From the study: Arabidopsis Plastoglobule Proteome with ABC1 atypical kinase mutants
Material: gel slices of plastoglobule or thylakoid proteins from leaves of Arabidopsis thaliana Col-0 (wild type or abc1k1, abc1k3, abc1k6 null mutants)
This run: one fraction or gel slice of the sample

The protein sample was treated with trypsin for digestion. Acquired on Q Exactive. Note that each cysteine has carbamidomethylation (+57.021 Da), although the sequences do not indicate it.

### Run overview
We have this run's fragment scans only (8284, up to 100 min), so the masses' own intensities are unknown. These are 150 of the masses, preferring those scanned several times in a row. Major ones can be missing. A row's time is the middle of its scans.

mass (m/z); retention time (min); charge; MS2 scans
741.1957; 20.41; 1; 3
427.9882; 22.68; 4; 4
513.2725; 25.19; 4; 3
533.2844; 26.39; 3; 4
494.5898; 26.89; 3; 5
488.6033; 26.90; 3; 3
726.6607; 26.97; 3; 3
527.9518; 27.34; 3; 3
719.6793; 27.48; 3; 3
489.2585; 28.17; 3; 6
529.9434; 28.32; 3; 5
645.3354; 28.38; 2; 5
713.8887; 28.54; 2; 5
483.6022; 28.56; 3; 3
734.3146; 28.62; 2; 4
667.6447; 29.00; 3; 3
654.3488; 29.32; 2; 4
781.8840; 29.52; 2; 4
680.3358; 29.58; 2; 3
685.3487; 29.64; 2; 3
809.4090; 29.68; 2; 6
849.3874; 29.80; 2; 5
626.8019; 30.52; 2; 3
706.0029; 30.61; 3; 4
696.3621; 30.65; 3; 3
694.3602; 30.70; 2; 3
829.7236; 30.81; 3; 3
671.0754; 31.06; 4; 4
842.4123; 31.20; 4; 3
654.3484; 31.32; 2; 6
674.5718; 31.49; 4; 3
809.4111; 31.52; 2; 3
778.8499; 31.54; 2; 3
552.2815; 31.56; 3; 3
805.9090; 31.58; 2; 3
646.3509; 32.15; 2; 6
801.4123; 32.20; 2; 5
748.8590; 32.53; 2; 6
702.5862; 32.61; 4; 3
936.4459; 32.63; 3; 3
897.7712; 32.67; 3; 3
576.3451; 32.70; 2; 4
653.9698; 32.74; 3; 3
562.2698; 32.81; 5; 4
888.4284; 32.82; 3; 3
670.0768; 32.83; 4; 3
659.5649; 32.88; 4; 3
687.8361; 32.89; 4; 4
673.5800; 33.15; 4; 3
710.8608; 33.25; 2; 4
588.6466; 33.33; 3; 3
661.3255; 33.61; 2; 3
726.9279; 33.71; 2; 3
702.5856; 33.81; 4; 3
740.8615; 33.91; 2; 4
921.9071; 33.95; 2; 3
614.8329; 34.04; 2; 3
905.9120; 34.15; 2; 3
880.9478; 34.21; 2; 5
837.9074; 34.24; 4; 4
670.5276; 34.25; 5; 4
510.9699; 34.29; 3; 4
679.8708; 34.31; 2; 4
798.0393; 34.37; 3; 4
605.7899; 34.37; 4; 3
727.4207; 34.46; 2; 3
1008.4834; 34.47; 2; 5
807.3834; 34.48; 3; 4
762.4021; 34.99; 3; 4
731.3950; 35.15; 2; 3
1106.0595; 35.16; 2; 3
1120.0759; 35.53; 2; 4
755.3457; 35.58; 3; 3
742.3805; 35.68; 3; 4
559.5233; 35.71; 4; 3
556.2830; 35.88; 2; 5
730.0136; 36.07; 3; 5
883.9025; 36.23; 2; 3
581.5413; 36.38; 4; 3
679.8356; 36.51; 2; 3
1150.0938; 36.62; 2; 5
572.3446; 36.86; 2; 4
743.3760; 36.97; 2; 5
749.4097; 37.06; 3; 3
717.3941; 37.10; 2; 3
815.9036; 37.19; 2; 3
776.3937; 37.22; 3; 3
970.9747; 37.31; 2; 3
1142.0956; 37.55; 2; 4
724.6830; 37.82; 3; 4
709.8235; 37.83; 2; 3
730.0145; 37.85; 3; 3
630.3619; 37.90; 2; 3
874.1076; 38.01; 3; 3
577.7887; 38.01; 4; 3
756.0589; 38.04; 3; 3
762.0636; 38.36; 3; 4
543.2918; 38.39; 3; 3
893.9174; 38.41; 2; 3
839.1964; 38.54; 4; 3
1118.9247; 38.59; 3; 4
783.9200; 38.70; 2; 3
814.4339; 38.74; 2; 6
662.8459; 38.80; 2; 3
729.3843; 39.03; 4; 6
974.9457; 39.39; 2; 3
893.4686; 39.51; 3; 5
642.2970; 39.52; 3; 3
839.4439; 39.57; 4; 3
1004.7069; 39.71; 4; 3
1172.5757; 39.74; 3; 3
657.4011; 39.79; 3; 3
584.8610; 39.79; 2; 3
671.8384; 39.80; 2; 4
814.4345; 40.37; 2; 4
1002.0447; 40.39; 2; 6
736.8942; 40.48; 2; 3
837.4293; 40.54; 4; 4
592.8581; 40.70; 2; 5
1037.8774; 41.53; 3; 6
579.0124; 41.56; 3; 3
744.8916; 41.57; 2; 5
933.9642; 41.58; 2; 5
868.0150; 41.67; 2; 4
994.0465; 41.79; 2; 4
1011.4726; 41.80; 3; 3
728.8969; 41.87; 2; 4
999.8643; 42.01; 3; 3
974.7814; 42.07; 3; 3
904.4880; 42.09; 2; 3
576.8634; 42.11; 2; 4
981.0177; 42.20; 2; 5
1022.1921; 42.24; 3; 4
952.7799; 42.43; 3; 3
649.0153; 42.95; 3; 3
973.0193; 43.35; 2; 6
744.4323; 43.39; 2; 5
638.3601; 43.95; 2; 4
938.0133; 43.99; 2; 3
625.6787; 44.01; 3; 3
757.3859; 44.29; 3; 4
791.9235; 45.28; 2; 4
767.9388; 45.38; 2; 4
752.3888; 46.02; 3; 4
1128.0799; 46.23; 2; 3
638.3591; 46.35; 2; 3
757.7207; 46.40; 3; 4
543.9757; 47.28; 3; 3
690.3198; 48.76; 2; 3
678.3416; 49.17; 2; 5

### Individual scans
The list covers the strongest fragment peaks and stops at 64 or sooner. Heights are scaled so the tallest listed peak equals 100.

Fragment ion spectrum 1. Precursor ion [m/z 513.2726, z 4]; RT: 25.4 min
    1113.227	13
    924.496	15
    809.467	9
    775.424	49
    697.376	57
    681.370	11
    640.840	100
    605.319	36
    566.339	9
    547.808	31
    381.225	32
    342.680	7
Rank 1: EGQSVGVIADGIDKN[Deamidated]GKPHK
Match probability: 98%
Alternative assignments: nothing close
Source protein: Ferredoxin--NADP reductase, leaf isozyme 2, chloroplastic (LFNR2, Q8W493)
Peak annotations: 640.84 -> y12++; 697.38 -> y13++; 775.42 -> y15++; 605.32 -> y11++; 381.23 -> y3; 547.81 -> y10++; 924.50 -> y8; 681.37 -> y6; 809.47 -> y7; 566.34 -> y5

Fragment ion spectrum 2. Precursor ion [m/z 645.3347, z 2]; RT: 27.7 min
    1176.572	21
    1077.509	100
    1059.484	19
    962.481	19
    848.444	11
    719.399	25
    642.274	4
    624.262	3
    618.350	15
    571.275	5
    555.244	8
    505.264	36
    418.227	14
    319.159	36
Rank 1: IVDNETISVDGK
Match probability: 99%
Alternative assignments: nothing close
Source protein: Glyceraldehyde-3-phosphate dehydrogenase GAPB, chloroplastic (GAPB, P25857)
Peak annotations: 1077.51 -> y10; 505.26 -> y5; 319.16 -> y3; 719.40 -> y7; 1176.57 -> y11; 1059.48 -> y10-H2O; 962.48 -> y9; 618.35 -> y6; 418.23 -> y4; 848.44 -> y8; 571.28 -> b5

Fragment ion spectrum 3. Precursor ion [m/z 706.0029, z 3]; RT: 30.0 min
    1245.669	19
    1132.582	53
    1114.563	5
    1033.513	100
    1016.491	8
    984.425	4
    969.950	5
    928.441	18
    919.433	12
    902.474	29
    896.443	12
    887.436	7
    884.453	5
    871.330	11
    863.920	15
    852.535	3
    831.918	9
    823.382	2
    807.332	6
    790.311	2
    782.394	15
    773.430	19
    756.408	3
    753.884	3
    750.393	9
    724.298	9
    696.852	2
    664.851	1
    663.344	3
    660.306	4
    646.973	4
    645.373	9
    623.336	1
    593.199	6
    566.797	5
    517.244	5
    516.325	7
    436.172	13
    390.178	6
Rank 1: LM[Oxidation]EYGNM[Oxidation]LVMEQENVKR
Match probability: 99%
Alternative assignments: nothing close
Source protein: Ribulose bisphosphate carboxylase/oxygenase activase, chloroplastic (RCA, P10896)
Peak annotations: 1033.51 -> y8; 1132.58 -> y9; 902.47 -> y7; 773.43 -> y6; 1245.67 -> y10; 928.44 -> y15++; 863.92 -> y14++; 782.39 -> y13++; 896.44 -> y15-CH4SO++; 919.43 -> y15-H2O++; 871.33 -> b7; 750.39 -> y13-CH4SO++; 724.30 -> b6; 831.92 -> y14-CH4SO++; 645.37 -> y5; 1016.49 -> y8-NH3; 516.33 -> y4; 884.45 -> y7-H2O; 1114.56 -> y9-H2O; 566.80 -> y9++; 984.43 -> b8; 660.31 -> b6-CH4SO; 756.41 -> y6-NH3; 753.88 -> y12++; 696.85 -> y11++; 623.34 -> y10++

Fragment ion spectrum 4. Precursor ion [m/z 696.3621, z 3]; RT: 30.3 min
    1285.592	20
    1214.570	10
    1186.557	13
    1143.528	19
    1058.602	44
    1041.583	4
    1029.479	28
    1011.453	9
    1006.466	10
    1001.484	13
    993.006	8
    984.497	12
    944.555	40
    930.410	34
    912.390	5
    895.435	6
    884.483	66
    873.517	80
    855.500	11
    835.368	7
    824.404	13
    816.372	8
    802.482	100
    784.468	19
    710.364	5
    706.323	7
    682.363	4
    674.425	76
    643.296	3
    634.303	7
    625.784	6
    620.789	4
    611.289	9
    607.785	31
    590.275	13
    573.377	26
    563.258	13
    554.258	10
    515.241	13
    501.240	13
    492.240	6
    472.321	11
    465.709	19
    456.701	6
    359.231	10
Rank 1: TW[Dioxidation]GGRPENVNAAQTTLLAR
Match probability: 90%
Alternative assignments: nothing close
Source protein: Fructose-bisphosphate aldolase 2, chloroplastic (FBA2, Q944G9)
Peak annotations: 802.48 -> y7; 873.52 -> y8; 674.43 -> y6; 884.48 -> y17++; 1058.60 -> y10; 944.56 -> y9; 930.41 -> b8; 607.79 -> b11++; 1029.48 -> b9; 573.38 -> y5; 1285.59 -> b12; 465.71 -> b8++; 1143.53 -> b10; 784.47 -> y7-H2O; 563.26 -> b10-H2O++; 1001.48 -> a9; 515.24 -> b9++; 590.28 -> b5; 984.50 -> y18-H2O++; 472.32 -> y4; 855.50 -> y8-H2O; 554.26 -> internal-PENVN; 1214.57 -> b11; 1011.45 -> b9-H2O; 816.37 -> b7; 634.30 -> b12-H2O++; 456.70 -> b8-H2O++; 912.39 -> b8-H2O; 1041.58 -> y10-NH3; 643.30 -> b12++

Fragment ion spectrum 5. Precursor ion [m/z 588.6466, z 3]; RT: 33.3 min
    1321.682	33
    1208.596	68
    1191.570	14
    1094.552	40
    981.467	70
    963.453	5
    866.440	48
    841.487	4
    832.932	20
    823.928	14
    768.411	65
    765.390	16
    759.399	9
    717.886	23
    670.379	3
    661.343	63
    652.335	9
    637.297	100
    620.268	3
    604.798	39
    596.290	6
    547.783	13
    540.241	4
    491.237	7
Rank 1: VETLLNLDTKPYSDR
Match probability: 99%
Alternative assignments: nothing close
Source protein: Glutamine synthetase, chloroplastic/mitochondrial (GLN2, Q43127)
Peak annotations: 637.30 -> y5; 981.47 -> y8; 1208.60 -> y10; 768.41 -> y13++; 661.34 -> y11++; 866.44 -> y7; 1094.55 -> y9; 604.80 -> y10++; 1321.68 -> y11; 717.89 -> y12++; 832.93 -> y14++; 765.39 -> y6; 823.93 -> y14-H2O++; 1191.57 -> y10-NH3; 547.78 -> y9++; 759.40 -> y13-H2O++; 652.34 -> y11-H2O++; 491.24 -> y8++; 596.29 -> y10-NH3++; 963.45 -> y8-H2O; 540.24 -> y4; 620.27 -> y5-NH3; 670.38 -> b6

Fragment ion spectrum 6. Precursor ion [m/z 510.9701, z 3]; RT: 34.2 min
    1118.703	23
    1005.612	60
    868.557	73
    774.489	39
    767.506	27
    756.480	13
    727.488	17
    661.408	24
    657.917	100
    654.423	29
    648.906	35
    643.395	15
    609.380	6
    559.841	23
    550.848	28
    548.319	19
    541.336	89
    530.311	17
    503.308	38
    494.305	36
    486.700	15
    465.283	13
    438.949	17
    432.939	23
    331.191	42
Rank 1: SEPVIHTLLPLSPK
Match probability: 99%
Alternative assignments: nothing close
Source protein: ATP synthase gamma chain 1, chloroplastic (ATPC1, Q01908)
Peak annotations: 657.92 -> y12++; 541.34 -> y5; 868.56 -> y8; 1005.61 -> y9; 503.31 -> y9++; 494.31 -> y9-H2O++; 648.91 -> y12-H2O++; 654.42 -> y6; 550.85 -> y10-H2O++; 767.51 -> y7; 661.41 -> internal-PVIHTL; 559.84 -> y10++; 1118.70 -> y10; 548.32 -> internal-PVIHT; 465.28 -> internal-IHTL; 609.38 -> y11++

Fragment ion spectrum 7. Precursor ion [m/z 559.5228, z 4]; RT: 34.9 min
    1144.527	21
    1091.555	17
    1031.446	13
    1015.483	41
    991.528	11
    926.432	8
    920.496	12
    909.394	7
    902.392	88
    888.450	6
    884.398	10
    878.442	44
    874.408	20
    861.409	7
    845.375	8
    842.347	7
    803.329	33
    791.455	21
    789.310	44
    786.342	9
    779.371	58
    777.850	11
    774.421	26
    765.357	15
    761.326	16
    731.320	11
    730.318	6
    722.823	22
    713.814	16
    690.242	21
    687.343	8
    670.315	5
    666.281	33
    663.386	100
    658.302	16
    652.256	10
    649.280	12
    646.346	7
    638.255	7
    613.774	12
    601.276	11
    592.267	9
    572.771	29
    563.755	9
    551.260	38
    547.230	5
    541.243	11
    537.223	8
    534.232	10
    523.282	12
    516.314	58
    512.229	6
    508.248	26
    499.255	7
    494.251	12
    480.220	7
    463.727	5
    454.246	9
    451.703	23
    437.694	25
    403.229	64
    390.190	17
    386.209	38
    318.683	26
Rank 1: LGEHNIDVLEGNEQFINAAK with an aluminium ion in place of three protons (+23.958 Da); the site is not settled
Match probability: 90%
Alternative assignments: nothing close
Source protein: Trypsin (P00761, Sus scrofa), a common contaminant
Peak annotations: 663.39 -> y6; 902.39 -> b8; 403.23 -> y4; 516.31 -> y5; 1015.48 -> b9; 551.26 -> b5; 386.21 -> y4-NH3; 803.33 -> b7; 572.77 -> b10++; 508.25 -> b9++; 774.42 -> y7-NH3; 451.70 -> b8++; 722.82 -> b13++; 791.46 -> y7; 1144.53 -> b10; 874.41 -> a8; 1091.56 -> y10; 713.81 -> b13-H2O++; 658.30 -> b12++; 920.50 -> y8; 777.85 -> b14-H2O++; 601.28 -> b11++; 884.40 -> b8-H2O; 534.23 -> b5-NH3; 563.76 -> b10-H2O++; 592.27 -> b11-H2O++

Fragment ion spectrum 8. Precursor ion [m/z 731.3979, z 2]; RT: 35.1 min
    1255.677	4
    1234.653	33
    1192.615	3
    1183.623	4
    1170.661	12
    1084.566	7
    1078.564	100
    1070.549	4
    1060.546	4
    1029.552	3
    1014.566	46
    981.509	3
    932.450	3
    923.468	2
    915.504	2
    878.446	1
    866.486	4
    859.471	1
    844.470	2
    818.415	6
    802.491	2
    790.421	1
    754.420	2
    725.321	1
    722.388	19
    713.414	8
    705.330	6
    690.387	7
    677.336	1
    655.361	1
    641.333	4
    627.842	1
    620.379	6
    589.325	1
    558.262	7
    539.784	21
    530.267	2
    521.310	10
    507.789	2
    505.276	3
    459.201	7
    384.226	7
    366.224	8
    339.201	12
Rank 1: QVGVPDM[Oxidation]VVFLNK
Match probability: 99%
Alternative assignments: nothing close
Source protein: Elongation factor Tu, chloroplastic (TUFA, P17745)
Peak annotations: 1078.56 -> y9; 1014.57 -> y9-CH4SO; 1234.65 -> y11; 539.78 -> y9++; 722.39 -> p-H2O++; 1170.66 -> y11-CH4SO; 521.31 -> y4; 558.26 -> internal-PDM[Oxidation]VV; 384.23 -> b4; 705.33 -> internal-PDM[Oxidation]VVF; 620.38 -> y5; 1183.62 -> b11-H2O; 866.49 -> y7; 1060.55 -> y9-H2O; 981.51 -> y8; 923.47 -> b9-H2O; 802.49 -> y7-CH4SO; 507.79 -> y9-CH4SO++; 589.33 -> y10++

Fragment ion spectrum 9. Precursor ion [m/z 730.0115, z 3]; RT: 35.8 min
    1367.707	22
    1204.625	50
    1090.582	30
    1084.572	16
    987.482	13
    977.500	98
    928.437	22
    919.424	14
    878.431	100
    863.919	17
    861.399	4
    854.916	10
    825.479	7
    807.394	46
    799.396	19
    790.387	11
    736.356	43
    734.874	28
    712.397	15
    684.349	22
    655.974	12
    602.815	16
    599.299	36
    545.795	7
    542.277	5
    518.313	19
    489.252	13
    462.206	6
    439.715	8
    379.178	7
Rank 1: FGQEEETYNIVAAHGYFGR
Match probability: 99%
Alternative assignments: nothing close
Source protein: Photosystem II protein D1 (psbA, P83755)
Peak annotations: 878.43 -> y8; 977.50 -> y9; 1204.63 -> y11; 807.39 -> y7; 736.36 -> y6; 599.30 -> y5; 1090.58 -> y10; 734.87 -> y13++; 684.35 -> y12++; 928.44 -> y16++; 1367.71 -> y12; 799.40 -> y14++; 863.92 -> y15++; 602.82 -> y11++; 919.42 -> y16-H2O++; 489.25 -> y9++; 790.39 -> y14-H2O++; 854.92 -> y15-H2O++; 439.72 -> y8++; 545.80 -> y10++; 462.21 -> b4; 542.28 -> y4; 861.40 -> y8-NH3

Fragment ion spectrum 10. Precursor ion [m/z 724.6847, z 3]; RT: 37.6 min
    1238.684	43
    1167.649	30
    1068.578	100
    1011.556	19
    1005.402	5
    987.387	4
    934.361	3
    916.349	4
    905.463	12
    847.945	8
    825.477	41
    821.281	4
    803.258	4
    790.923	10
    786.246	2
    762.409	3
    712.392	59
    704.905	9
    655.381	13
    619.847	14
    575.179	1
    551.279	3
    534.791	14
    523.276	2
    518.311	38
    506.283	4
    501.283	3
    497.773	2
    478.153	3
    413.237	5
Rank 1: AGSM[Oxidation]DNGDGIAVGWLGHPVFR
Match probability: 99%
Alternative assignments: nothing close
Source protein: Photosystem II CP47 reaction center protein (psbB, P56777)
Peak annotations: 1068.58 -> y9; 712.39 -> y6; 1238.68 -> y11; 825.48 -> y7; 518.31 -> y4; 1167.65 -> y10; 1011.56 -> y8; 534.79 -> y9++; 619.85 -> y11++; 905.46 -> y17++; 790.92 -> y15++; 704.91 -> y13++; 847.95 -> y16++; 1005.40 -> b11; 506.28 -> y8++; 821.28 -> b9; 803.26 -> b9-H2O; 987.39 -> b11-H2O; 916.35 -> b10-H2O; 762.41 -> y14++; 934.36 -> b10; 501.28 -> y4-NH3; 497.77 -> y8-NH3++; 575.18 -> b6-NH3

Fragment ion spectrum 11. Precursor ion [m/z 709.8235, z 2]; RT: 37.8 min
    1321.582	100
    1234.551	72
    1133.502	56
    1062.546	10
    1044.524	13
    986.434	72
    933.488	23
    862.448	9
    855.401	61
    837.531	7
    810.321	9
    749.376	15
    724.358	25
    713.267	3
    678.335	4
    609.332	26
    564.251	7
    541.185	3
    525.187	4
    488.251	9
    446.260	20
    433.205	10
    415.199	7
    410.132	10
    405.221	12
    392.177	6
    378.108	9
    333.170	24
Rank 1: PSTFMMDYLADK
Match probability: 99%
Alternative assignments: nothing close
Source protein: Phosphoglycolate phosphatase 1B, chloroplastic (PGLP1B, P0DKC4) (or a close relative)
Peak annotations: 1321.58 -> y11; 1234.55 -> y10; 986.43 -> y8; 855.40 -> y7; 1133.50 -> y9; 609.33 -> y5; 724.36 -> y6; 333.17 -> y3; 446.26 -> y4; 433.21 -> b4; 810.32 -> b7; 564.25 -> b5; 415.20 -> b4-H2O; 525.19 -> internal-FMMD

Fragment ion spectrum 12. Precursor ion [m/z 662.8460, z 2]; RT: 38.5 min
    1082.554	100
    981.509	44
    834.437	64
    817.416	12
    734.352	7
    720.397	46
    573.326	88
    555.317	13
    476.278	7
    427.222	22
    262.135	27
Rank 1: EITFNFPTIDK
Match probability: 99%
Alternative assignments: nothing close
Source protein: Ribulose bisphosphate carboxylase large chain (rbcL, O03042)
Peak annotations: 1082.55 -> y9; 573.33 -> y5; 834.44 -> y7; 720.40 -> y6; 981.51 -> y8; 427.22 -> internal-PTID; 555.32 -> y5-H2O; 817.42 -> y7-NH3; 476.28 -> y4; 734.35 -> b6-H2O

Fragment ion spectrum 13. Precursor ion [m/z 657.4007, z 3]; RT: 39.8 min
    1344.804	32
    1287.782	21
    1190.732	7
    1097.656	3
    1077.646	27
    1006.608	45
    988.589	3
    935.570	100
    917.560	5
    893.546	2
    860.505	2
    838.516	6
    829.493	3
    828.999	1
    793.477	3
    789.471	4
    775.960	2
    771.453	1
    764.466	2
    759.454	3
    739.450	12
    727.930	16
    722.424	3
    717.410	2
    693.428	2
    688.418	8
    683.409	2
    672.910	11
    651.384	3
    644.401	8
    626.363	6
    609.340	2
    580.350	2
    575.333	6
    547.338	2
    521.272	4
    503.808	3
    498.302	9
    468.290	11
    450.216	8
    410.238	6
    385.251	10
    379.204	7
Rank 1: SLLALQGPLAAPVLQHLTK
Match probability: 99%
Alternative assignments: nothing close
Source protein: Aminomethyltransferase, mitochondrial (GDCST, O65396)
Peak annotations: 935.57 -> y8; 1006.61 -> y9; 1077.65 -> y10; 1287.78 -> y12; 727.93 -> y14-H2O++; 739.45 -> y6; 672.91 -> y13++; 468.29 -> y8++; 385.25 -> b4; 498.30 -> y4; 644.40 -> y12++; 688.42 -> internal-PVLQHL; 1190.73 -> y11; 575.33 -> internal-PVLQH; 838.52 -> y7; 626.36 -> y5; 917.56 -> y8-H2O; 793.48 -> y15++; 503.81 -> y9++; 722.42 -> y6-NH3; 988.59 -> y9-H2O; 683.41 -> b7; 609.34 -> y5-NH3; 893.55 -> b9; 829.00 -> y16++

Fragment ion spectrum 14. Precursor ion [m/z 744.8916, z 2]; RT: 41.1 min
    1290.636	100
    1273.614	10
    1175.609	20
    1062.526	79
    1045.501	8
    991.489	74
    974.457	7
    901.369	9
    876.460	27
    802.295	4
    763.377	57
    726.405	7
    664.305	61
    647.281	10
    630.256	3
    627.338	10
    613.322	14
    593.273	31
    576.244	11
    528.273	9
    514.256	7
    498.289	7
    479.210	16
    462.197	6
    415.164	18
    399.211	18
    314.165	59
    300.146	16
Rank 1: VVDLADIVANNW[Dioxidation]K
Match probability: 85%
Alternative assignments: nothing close
Source protein: Glyceraldehyde-3-phosphate dehydrogenase GAPA1, chloroplastic (GAPA1, P25856) (or a close relative)
Peak annotations: 1290.64 -> y11; 1062.53 -> y9; 991.49 -> y8; 664.31 -> y5; 763.38 -> y6; 593.27 -> y4; 876.46 -> y7; 1175.61 -> y10; 613.32 -> b6; 576.24 -> y4-NH3; 647.28 -> y5-NH3; 1273.61 -> y11-NH3; 1045.50 -> y9-NH3; 498.29 -> b5; 726.41 -> b7; 974.46 -> y8-NH3; 462.20 -> y3-NH3

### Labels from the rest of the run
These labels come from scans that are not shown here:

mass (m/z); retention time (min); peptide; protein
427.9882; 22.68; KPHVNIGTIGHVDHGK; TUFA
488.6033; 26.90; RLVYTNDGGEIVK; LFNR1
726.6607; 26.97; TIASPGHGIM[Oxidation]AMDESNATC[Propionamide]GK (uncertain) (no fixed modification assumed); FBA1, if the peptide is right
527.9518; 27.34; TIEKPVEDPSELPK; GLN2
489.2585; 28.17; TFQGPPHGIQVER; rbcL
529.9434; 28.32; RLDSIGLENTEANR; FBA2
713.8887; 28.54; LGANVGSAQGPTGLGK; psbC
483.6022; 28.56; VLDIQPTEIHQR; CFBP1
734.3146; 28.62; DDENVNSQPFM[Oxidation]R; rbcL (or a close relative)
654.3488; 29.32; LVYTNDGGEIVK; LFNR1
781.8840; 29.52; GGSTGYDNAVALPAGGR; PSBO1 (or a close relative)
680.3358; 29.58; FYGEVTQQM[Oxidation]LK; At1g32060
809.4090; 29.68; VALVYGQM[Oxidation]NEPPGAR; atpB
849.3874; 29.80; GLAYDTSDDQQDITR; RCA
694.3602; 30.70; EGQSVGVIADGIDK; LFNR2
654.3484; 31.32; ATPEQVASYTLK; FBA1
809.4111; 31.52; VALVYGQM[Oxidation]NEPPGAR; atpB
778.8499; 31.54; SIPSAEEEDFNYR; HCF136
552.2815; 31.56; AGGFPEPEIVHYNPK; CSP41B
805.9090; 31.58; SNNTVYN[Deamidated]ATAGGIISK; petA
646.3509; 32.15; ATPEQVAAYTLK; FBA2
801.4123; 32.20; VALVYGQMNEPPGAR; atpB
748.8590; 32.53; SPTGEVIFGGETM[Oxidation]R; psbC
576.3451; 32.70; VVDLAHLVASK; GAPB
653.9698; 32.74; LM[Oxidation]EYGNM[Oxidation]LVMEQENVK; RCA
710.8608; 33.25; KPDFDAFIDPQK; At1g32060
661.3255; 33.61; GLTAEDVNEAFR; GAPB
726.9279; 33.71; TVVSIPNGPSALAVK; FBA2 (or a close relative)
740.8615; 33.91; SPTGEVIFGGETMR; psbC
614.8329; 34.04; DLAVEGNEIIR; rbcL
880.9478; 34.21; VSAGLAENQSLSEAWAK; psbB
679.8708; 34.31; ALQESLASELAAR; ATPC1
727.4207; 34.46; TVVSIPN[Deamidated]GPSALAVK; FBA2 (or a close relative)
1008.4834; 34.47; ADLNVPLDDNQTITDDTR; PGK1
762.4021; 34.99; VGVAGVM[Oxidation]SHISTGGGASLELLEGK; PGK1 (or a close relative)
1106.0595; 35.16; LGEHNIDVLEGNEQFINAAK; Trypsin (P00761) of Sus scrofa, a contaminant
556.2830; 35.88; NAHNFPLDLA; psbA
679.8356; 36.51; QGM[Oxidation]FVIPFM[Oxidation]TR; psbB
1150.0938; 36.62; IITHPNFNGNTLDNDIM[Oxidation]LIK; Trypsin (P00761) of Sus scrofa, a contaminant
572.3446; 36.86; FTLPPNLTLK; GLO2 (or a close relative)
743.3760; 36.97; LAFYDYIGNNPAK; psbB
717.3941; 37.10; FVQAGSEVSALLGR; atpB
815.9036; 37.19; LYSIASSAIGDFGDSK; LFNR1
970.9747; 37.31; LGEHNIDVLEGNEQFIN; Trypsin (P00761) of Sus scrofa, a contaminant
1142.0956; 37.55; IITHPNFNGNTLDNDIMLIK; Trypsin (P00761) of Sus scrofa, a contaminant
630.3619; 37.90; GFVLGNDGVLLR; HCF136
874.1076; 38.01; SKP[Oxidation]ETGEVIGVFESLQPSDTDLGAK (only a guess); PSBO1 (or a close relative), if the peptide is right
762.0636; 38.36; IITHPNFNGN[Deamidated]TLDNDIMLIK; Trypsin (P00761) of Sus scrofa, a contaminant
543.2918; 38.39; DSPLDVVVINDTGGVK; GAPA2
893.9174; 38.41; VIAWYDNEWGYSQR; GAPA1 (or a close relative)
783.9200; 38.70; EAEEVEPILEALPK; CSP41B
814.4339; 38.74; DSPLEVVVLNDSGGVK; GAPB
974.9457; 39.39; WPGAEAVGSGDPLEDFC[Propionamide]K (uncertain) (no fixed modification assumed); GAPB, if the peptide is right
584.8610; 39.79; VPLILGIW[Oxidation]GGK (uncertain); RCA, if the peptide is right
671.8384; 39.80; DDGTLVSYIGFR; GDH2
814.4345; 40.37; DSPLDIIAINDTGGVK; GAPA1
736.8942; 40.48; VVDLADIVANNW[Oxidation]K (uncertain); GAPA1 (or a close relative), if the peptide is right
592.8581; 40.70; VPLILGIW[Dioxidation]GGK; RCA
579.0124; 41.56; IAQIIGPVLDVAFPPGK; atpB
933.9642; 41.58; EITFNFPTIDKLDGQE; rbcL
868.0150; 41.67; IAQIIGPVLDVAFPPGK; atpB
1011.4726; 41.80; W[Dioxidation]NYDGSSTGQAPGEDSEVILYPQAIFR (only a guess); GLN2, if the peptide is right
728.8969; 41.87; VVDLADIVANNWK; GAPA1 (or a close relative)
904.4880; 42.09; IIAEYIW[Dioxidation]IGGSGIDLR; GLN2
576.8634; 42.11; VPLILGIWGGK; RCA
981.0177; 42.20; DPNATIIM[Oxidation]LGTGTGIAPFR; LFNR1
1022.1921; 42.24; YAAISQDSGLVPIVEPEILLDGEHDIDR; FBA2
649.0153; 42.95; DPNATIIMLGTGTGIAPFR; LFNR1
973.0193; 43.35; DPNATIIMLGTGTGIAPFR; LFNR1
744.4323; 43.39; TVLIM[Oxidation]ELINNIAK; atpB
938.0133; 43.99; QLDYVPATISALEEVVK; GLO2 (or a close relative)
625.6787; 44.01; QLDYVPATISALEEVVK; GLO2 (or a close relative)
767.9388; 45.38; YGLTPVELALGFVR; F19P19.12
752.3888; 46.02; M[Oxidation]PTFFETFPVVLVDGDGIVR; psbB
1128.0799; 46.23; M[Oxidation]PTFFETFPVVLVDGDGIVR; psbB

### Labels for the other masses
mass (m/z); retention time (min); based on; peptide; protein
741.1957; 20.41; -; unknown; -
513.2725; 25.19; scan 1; EGQSVGVIADGIDKN[Deamidated]GKPHK; LFNR2
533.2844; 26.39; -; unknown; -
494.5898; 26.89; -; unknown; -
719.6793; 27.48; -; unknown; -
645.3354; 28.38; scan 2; IVDNETISVDGK; GAPB
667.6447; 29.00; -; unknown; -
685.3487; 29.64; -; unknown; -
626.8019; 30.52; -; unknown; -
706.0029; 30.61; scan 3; LM[Oxidation]EYGNM[Oxidation]LVMEQENVKR; RCA
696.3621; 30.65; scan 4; TW[Dioxidation]GGRPENVNAAQTTLLAR; FBA2
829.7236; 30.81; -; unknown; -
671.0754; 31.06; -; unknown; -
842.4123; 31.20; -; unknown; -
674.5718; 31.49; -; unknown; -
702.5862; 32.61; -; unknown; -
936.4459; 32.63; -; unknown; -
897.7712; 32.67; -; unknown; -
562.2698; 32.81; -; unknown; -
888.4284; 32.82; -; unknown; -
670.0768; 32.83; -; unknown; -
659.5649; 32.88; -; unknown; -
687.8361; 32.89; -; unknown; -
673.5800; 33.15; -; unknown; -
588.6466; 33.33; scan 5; VETLLNLDTKPYSDR; GLN2
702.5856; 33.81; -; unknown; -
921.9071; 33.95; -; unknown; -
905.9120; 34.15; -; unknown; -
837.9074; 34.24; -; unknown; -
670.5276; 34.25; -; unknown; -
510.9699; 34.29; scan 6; SEPVIHTLLPLSPK; ATPC1
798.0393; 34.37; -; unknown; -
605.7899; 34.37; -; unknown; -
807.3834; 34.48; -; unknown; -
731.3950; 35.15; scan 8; QVGVPDM[Oxidation]VVFLNK; TUFA
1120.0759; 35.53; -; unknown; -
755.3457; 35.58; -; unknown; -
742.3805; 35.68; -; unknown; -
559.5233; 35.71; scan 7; LGEHNIDVLEGNEQFINAAK with an aluminium ion in place of three protons (+23.958 Da) (unlocalised); Trypsin (P00761) of Sus scrofa, a contaminant
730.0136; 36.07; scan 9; FGQEEETYNIVAAHGYFGR; psbA
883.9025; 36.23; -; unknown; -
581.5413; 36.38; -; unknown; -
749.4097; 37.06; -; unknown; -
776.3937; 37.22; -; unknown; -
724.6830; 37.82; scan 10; AGSM[Oxidation]DNGDGIAVGWLGHPVFR; psbB
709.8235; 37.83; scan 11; PSTFMMDYLADK; PGLP1B (or a close relative)
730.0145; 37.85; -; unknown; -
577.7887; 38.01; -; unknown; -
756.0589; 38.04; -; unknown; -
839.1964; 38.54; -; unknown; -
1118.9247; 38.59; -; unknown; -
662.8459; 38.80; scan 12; EITFNFPTIDK; rbcL
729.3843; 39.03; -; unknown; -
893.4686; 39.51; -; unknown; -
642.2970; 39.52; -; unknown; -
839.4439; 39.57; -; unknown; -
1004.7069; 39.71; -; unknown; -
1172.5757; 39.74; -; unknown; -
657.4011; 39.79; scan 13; SLLALQGPLAAPVLQHLTK; GDCST
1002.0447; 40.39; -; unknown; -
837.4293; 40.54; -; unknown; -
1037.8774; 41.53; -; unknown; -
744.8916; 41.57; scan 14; VVDLADIVANNW[Dioxidation]K; GAPA1 (or a close relative)
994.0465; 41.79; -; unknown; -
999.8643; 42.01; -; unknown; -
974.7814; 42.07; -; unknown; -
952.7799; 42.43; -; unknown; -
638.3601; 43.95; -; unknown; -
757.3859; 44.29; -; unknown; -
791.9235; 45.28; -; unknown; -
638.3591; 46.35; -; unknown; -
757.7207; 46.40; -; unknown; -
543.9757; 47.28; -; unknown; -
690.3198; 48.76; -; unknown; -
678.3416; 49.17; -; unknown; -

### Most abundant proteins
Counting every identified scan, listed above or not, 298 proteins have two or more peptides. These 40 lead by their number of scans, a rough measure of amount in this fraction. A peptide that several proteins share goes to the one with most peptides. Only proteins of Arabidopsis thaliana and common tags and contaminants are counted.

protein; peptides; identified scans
Trypsin (P00761, Sus scrofa), a common contaminant; 25; 332
Ribulose bisphosphate carboxylase/oxygenase activase, chloroplastic (RCA, P10896); 25; 103
Phosphoglycerate kinase 1, chloroplastic (PGK1, Q9LD57); 27; 74
Ribulose bisphosphate carboxylase large chain (rbcL, O03042); 27; 71
Photosystem II CP47 reaction center protein (psbB, P56777); 14; 69
ATP synthase subunit beta, chloroplastic (atpB, P19366); 21; 66
Glyceraldehyde-3-phosphate dehydrogenase GAPB, chloroplastic (GAPB, P25857); 22; 61
Glyceraldehyde-3-phosphate dehydrogenase GAPA1, chloroplastic (GAPA1, P25856); 16; 61
Ferredoxin--NADP reductase, leaf isozyme 1, chloroplastic (LFNR1, Q9FKW6); 24; 59
Fructose-bisphosphate aldolase 2, chloroplastic (FBA2, Q944G9); 18; 58
Photosystem II CP43 reaction center protein (psbC, P56778); 14; 58
Phosphoribulokinase, chloroplastic (At1g32060, P25697); 17; 52
Ferredoxin--NADP reductase, leaf isozyme 2, chloroplastic (LFNR2, Q8W493); 17; 45
Oxygen-evolving enhancer protein 1-1, chloroplastic (PSBO1, P23321); 21; 41
Glutamine synthetase, chloroplastic/mitochondrial (GLN2, Q43127); 14; 41
Chloroplast stem-loop binding protein of 41 kDa b, chloroplastic (CSP41B, Q9SA52); 14; 39
Peptidyl-prolyl cis-trans isomerase CYP38, chloroplastic (CYP38, Q9SSA5); 14; 34
Photosystem II stability/assembly factor HCF136, chloroplastic (HCF136, O82660); 12; 33
Sedoheptulose-1,7-bisphosphatase, chloroplastic (At3g55800, P46283); 12; 32
Elongation factor Tu, chloroplastic (TUFA, P17745); 13; 30
Fructose-1,6-bisphosphatase 1, chloroplastic (CFBP1, P25851); 17; 29
Cytochrome f (petA, P56771); 15; 29
Glycolate oxidase 2 (GLO2, Q9LRS0); 12; 29
Fructose-bisphosphate aldolase 1, chloroplastic (FBA1, Q9SJU4); 8; 29
ATP synthase gamma chain 1, chloroplastic (ATPC1, Q01908); 13; 27
ATP synthase subunit alpha, chloroplastic (atpA, P56757); 12; 27
Malate dehydrogenase 1, mitochondrial (At1g53240, Q9ZP06); 13; 25
Aminomethyltransferase, mitochondrial (GDCST, O65396); 13; 23
Photosystem II D2 protein (psbD, P56761); 11; 20
Malate dehydrogenase 2, peroxisomal (PMDH2, Q9ZP05); 9; 20
GDSL esterase/lipase ESM1 (ESM1, Q9LJG3); 8; 19
Arginase 2, chloroplastic/mitochondrial (ARGAH2, Q9ZPF5); 11; 18
Photosystem II protein D1 (psbA, P83755); 8; 18
Serine--glyoxylate aminotransferase (AGT1, Q56YA5); 10; 17
Cysteine synthase, chloroplastic/chromoplastic (OASB, P47999); 12; 16
Transketolase-1, chloroplastic (TKL-1, Q8RWV0); 12; 16
Annexin D1 (ANN1, Q9SYT0); 10; 16
Chloroplast stem-loop binding protein of 41 kDa a, chloroplastic (CSP41A, Q9LYA9); 10; 15
Formate dehydrogenase, chloroplastic/mitochondrial (FDH1, Q9S7E4); 11; 14
Glycerate dehydrogenase HPR, peroxisomal (HPR, Q9C9W5); 10; 14